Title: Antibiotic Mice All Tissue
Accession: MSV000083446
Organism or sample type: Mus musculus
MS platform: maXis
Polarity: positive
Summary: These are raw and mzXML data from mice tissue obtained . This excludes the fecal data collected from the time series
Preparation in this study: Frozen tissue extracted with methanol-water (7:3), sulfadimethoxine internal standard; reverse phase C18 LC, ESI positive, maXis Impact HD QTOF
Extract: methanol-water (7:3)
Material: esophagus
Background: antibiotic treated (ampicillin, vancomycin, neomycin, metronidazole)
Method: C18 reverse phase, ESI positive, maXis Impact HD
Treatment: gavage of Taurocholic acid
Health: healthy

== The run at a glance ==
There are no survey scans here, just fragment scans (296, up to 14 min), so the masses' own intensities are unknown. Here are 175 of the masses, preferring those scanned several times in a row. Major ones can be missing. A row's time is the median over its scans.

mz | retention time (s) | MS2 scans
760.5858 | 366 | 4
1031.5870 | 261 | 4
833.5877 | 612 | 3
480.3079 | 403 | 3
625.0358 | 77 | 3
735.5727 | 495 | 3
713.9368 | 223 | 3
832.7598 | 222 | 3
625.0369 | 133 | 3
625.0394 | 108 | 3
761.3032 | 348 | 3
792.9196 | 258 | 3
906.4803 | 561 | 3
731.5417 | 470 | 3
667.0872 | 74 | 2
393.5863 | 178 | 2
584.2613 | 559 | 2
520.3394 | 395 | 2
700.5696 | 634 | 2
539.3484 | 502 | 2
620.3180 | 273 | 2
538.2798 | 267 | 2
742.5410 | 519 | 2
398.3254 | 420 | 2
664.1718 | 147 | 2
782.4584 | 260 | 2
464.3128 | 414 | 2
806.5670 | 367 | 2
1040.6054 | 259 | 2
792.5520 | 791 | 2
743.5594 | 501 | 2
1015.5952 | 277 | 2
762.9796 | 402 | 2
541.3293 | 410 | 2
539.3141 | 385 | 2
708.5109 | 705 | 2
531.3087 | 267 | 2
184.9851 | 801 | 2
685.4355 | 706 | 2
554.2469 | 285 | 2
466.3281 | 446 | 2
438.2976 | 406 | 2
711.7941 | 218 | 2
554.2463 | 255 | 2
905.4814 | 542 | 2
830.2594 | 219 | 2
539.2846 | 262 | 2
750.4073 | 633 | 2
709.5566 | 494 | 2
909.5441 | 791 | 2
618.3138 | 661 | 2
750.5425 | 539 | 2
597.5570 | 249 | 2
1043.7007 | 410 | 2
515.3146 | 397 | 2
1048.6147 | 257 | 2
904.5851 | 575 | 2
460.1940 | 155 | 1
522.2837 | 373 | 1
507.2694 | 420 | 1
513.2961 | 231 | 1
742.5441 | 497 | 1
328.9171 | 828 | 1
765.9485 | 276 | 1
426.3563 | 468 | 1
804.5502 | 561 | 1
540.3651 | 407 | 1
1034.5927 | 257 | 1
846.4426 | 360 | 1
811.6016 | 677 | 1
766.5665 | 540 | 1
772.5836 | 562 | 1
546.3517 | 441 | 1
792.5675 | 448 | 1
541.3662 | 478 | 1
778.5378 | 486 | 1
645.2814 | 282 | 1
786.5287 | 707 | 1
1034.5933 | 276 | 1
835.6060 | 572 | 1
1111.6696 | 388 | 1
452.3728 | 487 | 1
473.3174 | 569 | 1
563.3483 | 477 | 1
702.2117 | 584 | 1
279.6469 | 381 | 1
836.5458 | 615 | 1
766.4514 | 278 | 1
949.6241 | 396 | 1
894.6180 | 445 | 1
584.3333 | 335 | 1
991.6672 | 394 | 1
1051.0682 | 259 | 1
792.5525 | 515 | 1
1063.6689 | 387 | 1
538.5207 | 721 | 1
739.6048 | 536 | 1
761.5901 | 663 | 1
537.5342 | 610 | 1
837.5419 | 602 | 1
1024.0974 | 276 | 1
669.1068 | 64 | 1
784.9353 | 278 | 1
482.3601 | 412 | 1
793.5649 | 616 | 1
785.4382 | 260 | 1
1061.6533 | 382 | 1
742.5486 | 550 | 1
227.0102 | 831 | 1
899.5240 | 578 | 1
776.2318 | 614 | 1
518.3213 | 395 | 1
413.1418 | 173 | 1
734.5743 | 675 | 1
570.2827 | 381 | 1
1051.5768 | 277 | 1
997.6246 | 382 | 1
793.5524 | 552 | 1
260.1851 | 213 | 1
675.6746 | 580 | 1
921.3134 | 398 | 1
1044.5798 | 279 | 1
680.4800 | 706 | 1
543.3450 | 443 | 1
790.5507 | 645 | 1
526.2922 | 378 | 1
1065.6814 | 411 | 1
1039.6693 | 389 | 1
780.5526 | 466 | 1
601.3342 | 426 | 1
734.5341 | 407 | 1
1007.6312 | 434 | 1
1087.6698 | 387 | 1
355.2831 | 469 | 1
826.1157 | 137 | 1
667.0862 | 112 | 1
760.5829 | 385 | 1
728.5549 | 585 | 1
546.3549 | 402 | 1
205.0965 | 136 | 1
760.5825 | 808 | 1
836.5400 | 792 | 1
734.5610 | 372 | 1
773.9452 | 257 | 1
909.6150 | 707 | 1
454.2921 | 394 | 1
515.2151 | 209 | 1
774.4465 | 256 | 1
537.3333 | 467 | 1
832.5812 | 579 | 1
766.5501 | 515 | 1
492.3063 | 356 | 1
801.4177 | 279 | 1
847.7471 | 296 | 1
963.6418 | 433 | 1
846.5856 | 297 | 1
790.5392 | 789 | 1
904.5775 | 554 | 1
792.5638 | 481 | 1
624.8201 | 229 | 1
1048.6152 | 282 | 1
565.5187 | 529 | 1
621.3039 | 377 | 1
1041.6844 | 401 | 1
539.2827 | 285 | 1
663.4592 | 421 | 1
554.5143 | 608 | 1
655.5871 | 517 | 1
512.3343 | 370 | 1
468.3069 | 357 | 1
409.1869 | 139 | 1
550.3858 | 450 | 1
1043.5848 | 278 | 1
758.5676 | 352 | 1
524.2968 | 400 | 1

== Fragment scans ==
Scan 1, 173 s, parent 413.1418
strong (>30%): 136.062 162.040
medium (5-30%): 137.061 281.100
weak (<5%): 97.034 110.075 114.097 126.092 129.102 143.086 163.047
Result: Tentative: N6-Threonylcarbamoyladenosine (C15H20N6O8, [M+H]+), CC(O)C(NC(=O)Nc1ncnc2c1ncn2C1OC(CO)C(O)C1O)C(=O)O, or a close isomer.
Fragment ions:
m/z 136.062 C5H6N5+
m/z 162.040 C6H4N5O+

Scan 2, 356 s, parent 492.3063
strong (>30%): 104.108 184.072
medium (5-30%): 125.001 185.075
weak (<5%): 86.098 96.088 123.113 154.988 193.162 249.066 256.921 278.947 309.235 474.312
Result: Lipid: LPC 16:2 (C24H46NO7P, [M+H]+).
Fragment ions:
m/z 104.108 C5H14NO+

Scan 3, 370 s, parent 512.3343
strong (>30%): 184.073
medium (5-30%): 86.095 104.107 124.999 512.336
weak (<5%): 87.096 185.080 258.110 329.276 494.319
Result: A weak lead: LPC 16:0;O, C24H50NO8P, [M+H]+. Confidence 0.97.
Fragment ions:
m/z 86.095 C5H12N+
m/z 104.107 C5H14NO+
m/z 124.999 C2H6O4P+
m/z 512.336 C24H51NO8P+ precursor

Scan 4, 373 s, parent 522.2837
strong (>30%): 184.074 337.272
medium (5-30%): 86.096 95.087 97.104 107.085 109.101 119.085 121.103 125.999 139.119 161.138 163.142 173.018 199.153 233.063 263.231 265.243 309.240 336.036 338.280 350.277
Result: A weak lead: LPS 18:2, C24H44NO9P, [M+H]+. Confidence 0.56.
Fragment ions:
m/z 86.096 C5H12N+
m/z 107.085 C8H11+
m/z 109.101 C8H13+
m/z 119.085 C9H11+
m/z 337.272 C21H37O3+
m/z 338.280 C17H41NO3P+

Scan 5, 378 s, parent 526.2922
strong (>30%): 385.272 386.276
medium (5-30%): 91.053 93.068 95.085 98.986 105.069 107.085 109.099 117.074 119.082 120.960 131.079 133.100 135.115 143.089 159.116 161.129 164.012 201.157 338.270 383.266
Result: [M+H]+ of LPE 22:6, C27H44NO7P (rule-based lipid annotation).
Fragment ions:
m/z 95.085 C7H11+
m/z 105.069 C8H9+
m/z 107.085 C8H11+
m/z 133.100 C10H13+
m/z 159.116 C12H15+
m/z 385.272 C25H37O3+

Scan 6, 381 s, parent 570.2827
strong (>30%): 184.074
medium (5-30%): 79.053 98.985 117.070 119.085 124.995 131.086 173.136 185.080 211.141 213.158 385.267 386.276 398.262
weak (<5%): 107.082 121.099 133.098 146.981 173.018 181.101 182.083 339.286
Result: Probably LPS 22:6, C28H44NO9P, as [M+H]+. This scan alone may not settle the call. Confidence 0.71.
Fragment ions:
m/z 79.053 C6H7+
m/z 98.985 H4O4P+
m/z 117.070 C9H9+
m/z 119.085 C9H11+
m/z 181.101 C14H13+
m/z 185.080 C9H13O4+

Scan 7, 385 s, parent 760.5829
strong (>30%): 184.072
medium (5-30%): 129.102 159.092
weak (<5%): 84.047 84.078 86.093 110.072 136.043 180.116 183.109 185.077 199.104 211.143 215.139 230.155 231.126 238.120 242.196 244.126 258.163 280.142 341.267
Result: Lipid: PC 34:1 (C42H82NO8P, [M+H]+). Only the total of carbons and double bonds is known.
Fragment ions:
m/z 238.120 C9H21NO4P+

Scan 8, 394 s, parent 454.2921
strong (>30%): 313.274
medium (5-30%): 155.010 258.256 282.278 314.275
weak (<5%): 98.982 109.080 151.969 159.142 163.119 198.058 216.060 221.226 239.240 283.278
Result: Fragments are those of a lysophosphatidylethanolamine. Mass fits LPE 16:0, C21H44NO7P, as [M+H]+.
Fragment ions:
m/z 155.010 C3H8O5P+
m/z 221.226 C16H29+
m/z 282.278 C18H36NO+
m/z 313.274 C19H37O3+

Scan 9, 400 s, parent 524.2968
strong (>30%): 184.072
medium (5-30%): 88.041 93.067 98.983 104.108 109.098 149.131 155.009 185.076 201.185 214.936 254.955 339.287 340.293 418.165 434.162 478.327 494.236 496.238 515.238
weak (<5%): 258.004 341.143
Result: Probably LPS 18:1, C24H46NO9P, as [M+H]+. This scan alone may not settle the call. Confidence 0.78.
Fragment ions:
m/z 201.185 C12H25O2+
m/z 339.287 C21H39O3+

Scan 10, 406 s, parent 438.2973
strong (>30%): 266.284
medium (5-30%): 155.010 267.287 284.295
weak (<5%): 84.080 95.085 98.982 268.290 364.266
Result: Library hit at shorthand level: LPE O-16:1 | C21H44NO6P | [M+H]+.
Fragment ions:
m/z 84.080 C5H10N+
m/z 95.085 C7H11+
m/z 155.010 C3H8O5P+
m/z 266.284 C18H36N+
m/z 284.295 C18H38NO+

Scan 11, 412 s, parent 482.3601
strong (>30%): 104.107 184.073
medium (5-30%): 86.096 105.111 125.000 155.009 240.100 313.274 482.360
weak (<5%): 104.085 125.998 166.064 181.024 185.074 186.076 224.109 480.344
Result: Tentative: LPC O-16:0 (C24H52NO6P, [M+H]+).
Fragment ions:
m/z 86.096 C5H12N+
m/z 104.107 C5H14NO+
m/z 125.000 C2H6O4P+
m/z 482.360 C24H53NO6P+ precursor

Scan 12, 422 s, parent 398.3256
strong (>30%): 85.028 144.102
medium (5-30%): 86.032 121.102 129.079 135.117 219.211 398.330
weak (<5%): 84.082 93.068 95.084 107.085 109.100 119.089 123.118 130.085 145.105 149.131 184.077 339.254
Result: acylcarnitine; CAR 16:1; C23H43NO4; [M+H]+.
Fragment ions:
m/z 84.082 C5H10N+
m/z 85.028 C4H5O2+
m/z 121.102 C9H13+
m/z 135.117 C10H15+
m/z 144.102 C7H14NO2+

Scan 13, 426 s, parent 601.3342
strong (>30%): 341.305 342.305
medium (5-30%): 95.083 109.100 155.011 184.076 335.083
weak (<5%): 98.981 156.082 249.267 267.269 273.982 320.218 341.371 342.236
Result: Probably LPI 18:0, C27H53O12P, as [M+H]+. This scan alone may not settle the call. Confidence 0.74.
Fragment ions:
m/z 109.100 C8H13+
m/z 341.305 C21H41O3+

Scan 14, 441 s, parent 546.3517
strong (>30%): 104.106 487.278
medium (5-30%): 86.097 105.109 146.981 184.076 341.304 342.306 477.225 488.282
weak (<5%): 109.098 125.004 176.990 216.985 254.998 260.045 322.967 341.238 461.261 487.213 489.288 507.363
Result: LPC 18:0, C26H54NO7P, [M+Na]+ (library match).
Fragment ions:
m/z 104.106 C5H14NO+
m/z 146.981 C2H5NaO4P+
m/z 341.304 C21H41O3+
m/z 487.278 C23H45NaO7P+ (loss of C3H9N)

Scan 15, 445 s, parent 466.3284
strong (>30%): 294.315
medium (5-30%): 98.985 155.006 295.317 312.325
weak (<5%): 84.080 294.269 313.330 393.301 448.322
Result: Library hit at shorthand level: LPE O-18:1 | C23H48NO6P | [M+H]+.
Fragment ions:
m/z 294.315 C20H40N+
m/z 312.325 C20H42NO+

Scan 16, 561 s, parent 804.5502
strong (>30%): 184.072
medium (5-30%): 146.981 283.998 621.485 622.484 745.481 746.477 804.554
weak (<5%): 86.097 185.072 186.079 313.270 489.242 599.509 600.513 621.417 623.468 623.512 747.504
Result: [M+H]+ of PC 38:7, C46H78NO8P. Confidence 0.92.

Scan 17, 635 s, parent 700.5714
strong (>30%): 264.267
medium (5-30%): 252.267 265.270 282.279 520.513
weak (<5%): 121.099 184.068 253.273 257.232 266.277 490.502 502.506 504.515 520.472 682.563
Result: hexosylceramide; HexCer 18:1;O2/16:0; C40H77NO8; [M+H]+.
Fragment ions:
m/z 264.267 C18H34N+
m/z 520.472 C33H62NO3+

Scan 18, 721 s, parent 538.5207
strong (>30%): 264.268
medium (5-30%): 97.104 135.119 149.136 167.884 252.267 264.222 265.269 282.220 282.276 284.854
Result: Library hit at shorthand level: Cer 18:1;O2/16:0 | C34H67NO3 | [M+H]+.
Fragment ions:
m/z 252.267 C17H34N+
m/z 264.268 C18H34N+

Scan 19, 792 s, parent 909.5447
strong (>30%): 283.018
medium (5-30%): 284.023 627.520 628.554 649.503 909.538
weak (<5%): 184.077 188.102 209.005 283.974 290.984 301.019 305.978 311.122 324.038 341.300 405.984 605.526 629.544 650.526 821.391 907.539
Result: Probably PI 38:4, C47H83O13P, as [M+Na]+. Confidence 0.81.
Fragment ions:
m/z 283.018 C6H13NaO9P+
m/z 311.122 C10H25NaO7P+
m/z 627.520 C37H71O7+
m/z 649.503 C39H69O7+
m/z 909.538 C47H83NaO13P+ precursor

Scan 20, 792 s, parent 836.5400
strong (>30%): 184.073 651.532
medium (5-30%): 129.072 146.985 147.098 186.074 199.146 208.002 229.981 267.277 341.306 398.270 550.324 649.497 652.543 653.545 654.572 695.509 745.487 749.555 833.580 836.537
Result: Probably PS 40:6, C46H78NO10P, as [M+H]+. This scan alone may not settle the call. Confidence 0.74.
Fragment ions:
m/z 652.543 C39H75NO4P+
m/z 836.537 C46H79NO10P+ precursor

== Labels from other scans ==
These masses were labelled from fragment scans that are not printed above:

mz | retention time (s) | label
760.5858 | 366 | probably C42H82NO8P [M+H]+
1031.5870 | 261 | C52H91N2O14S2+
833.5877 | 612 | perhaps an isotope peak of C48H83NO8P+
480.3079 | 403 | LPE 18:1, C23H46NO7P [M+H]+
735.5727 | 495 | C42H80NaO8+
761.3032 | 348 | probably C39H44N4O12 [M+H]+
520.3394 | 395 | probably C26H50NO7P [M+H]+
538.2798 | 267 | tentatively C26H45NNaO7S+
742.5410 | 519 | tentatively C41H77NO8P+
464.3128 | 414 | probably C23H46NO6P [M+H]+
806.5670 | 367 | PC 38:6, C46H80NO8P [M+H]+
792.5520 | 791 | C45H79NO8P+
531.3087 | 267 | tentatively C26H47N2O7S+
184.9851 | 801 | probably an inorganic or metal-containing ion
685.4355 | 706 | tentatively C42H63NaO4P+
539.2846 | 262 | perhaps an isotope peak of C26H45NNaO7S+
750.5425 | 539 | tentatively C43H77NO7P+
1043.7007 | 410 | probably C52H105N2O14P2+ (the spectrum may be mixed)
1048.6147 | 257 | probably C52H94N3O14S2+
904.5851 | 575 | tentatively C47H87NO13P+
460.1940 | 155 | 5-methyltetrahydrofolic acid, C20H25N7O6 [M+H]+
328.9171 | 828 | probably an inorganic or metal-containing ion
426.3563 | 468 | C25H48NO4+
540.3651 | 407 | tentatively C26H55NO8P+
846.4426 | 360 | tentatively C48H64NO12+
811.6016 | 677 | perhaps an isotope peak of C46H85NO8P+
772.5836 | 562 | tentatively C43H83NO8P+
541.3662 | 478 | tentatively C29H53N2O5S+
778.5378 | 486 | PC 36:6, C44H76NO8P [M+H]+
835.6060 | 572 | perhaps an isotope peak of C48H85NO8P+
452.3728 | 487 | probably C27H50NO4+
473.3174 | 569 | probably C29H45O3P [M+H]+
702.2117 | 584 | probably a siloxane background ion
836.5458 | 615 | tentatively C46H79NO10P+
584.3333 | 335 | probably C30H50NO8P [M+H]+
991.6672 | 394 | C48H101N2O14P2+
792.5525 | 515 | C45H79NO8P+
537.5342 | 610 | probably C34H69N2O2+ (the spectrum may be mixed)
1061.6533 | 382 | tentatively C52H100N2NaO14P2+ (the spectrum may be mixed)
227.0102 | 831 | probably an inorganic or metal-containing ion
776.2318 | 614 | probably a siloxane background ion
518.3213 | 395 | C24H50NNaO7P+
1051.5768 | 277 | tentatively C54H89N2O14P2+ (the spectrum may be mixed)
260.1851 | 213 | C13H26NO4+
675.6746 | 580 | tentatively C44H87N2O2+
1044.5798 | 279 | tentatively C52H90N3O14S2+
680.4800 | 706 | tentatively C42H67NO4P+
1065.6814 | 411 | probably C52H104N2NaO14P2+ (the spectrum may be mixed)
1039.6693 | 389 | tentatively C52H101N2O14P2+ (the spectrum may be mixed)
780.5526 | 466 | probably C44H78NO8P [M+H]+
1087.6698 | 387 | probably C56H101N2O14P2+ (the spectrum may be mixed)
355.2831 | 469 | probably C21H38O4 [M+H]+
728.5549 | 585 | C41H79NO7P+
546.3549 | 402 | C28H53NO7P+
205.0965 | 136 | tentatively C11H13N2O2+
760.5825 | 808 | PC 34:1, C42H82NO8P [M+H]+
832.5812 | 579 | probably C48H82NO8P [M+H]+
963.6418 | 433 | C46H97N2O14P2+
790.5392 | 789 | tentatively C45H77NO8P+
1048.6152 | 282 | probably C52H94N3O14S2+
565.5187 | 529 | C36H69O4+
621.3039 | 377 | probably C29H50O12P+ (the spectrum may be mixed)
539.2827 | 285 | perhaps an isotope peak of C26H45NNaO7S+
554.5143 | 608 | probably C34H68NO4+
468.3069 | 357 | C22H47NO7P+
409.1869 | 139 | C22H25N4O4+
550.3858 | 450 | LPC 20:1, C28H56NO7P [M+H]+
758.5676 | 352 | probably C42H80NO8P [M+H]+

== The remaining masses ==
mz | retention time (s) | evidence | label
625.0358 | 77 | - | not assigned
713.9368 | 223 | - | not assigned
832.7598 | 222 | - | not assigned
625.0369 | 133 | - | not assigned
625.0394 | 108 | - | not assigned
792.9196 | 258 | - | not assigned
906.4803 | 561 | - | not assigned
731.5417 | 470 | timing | probably [2M+Na]+ of the molecule that gives 355.2831 (C21H38O4)
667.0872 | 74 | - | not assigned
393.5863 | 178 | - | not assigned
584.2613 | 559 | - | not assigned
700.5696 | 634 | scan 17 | HexCer 18:1;O2/16:0, C40H77NO8 [M+H]+
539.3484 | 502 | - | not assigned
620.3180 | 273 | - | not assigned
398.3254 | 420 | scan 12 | CAR 16:1, C23H43NO4 [M+H]+
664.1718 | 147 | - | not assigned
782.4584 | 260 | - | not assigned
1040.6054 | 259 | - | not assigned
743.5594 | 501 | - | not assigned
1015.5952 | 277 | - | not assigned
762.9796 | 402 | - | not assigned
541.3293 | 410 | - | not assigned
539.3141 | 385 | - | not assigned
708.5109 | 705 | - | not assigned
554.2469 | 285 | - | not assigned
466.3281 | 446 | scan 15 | putatively LPE O-18:1, C23H48NO6P [M+H]+
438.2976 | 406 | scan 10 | putatively LPE O-16:1, C21H44NO6P [M+H]+
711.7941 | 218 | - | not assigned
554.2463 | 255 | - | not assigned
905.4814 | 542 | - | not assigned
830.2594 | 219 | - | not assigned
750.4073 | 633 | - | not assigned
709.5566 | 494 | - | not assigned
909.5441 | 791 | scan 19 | likely PI 38:4, C47H83O13P [M+Na]+
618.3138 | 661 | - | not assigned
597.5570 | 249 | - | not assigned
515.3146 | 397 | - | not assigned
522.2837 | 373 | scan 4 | tentatively LPS 18:2, C24H44NO9P [M+H]+
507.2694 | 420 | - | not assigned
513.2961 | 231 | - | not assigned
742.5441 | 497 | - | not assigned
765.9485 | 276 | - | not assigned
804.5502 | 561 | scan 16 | PC 38:7, C46H78NO8P [M+H]+
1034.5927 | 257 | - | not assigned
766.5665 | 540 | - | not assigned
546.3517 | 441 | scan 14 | putatively LPC 18:0, C26H54NO7P [M+Na]+
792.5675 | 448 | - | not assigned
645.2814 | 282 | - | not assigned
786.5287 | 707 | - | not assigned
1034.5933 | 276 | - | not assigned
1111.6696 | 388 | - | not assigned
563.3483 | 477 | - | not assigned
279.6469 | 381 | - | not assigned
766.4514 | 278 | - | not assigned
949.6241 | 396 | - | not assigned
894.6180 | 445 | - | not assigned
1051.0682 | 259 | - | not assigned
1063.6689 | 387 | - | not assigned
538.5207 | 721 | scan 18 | putatively Cer 18:1;O2/16:0, C34H67NO3 [M+H]+
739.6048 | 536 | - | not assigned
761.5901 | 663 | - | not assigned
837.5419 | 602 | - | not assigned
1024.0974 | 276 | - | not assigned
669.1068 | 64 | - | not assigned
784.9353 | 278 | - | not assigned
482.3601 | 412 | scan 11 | tentatively LPC O-16:0 or an isomer, C24H52NO6P [M+H]+
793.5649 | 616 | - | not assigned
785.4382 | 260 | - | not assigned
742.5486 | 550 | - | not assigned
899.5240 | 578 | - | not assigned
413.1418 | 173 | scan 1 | tentatively N6-Threonylcarbamoyladenosine or an isomer, C15H20N6O8 [M+H]+
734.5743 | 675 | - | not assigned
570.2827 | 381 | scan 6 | likely LPS 22:6, C28H44NO9P [M+H]+
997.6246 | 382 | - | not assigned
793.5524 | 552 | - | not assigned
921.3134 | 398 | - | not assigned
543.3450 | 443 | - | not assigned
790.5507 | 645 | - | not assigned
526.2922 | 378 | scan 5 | LPE 22:6, C27H44NO7P [M+H]+
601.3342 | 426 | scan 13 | likely LPI 18:0, C27H53O12P [M+H]+
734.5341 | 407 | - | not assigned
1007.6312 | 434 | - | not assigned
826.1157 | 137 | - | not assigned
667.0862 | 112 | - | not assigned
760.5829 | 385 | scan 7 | PC 34:1, C42H82NO8P [M+H]+
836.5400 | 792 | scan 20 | likely PS 40:6, C46H78NO10P [M+H]+
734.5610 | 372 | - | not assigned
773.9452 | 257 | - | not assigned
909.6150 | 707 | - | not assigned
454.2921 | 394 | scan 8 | LPE 16:0, C21H44NO7P [M+H]+
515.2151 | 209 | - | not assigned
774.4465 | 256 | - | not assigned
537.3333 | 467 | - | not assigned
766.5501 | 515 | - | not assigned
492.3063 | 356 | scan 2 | LPC 16:2, C24H46NO7P [M+H]+
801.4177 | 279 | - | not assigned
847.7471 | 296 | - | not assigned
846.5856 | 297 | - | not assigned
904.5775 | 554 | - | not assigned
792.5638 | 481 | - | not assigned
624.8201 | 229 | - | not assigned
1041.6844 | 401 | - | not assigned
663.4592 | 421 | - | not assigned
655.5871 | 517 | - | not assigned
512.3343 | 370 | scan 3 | tentatively LPC 16:0;O, C24H50NO8P [M+H]+
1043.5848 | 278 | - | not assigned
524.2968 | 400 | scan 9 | likely LPS 18:1, C24H46NO9P [M+H]+

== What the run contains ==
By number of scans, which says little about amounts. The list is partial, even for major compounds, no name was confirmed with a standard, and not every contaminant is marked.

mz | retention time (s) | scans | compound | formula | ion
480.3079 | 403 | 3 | LPE 18:1 | C23H46NO7P | [M+H]+
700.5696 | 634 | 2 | HexCer 18:1;O2/16:0 | C40H77NO8 | [M+H]+
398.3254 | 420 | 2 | CAR 16:1 | C23H43NO4 | [M+H]+
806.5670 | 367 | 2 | PC 38:6 | C46H80NO8P | [M+H]+
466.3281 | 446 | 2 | putatively LPE O-18:1 | C23H48NO6P | [M+H]+
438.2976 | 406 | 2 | putatively LPE O-16:1 | C21H44NO6P | [M+H]+
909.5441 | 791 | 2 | likely PI 38:4 | C47H83O13P | [M+Na]+
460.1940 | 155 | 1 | 5-methyltetrahydrofolic acid | C20H25N7O6 | [M+H]+
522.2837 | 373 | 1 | tentatively LPS 18:2 | C24H44NO9P | [M+H]+
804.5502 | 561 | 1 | PC 38:7 | C46H78NO8P | [M+H]+
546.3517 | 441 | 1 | putatively LPC 18:0 | C26H54NO7P | [M+Na]+
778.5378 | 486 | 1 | PC 36:6 | C44H76NO8P | [M+H]+
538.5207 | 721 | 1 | putatively Cer 18:1;O2/16:0 | C34H67NO3 | [M+H]+
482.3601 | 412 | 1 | tentatively LPC O-16:0 or an isomer | C24H52NO6P | [M+H]+
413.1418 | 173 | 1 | tentatively N6-Threonylcarbamoyladenosine or an isomer | C15H20N6O8 | [M+H]+
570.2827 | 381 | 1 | likely LPS 22:6 | C28H44NO9P | [M+H]+
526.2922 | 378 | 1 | LPE 22:6 | C27H44NO7P | [M+H]+
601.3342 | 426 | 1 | likely LPI 18:0 | C27H53O12P | [M+H]+
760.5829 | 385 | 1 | PC 34:1 | C42H82NO8P | [M+H]+
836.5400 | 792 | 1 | likely PS 40:6 | C46H78NO10P | [M+H]+
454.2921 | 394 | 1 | LPE 16:0 | C21H44NO7P | [M+H]+
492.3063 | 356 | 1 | LPC 16:2 | C24H46NO7P | [M+H]+
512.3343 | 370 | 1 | tentatively LPC 16:0;O | C24H50NO8P | [M+H]+
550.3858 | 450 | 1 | LPC 20:1 | C28H56NO7P | [M+H]+
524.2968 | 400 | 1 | likely LPS 18:1 | C24H46NO9P | [M+H]+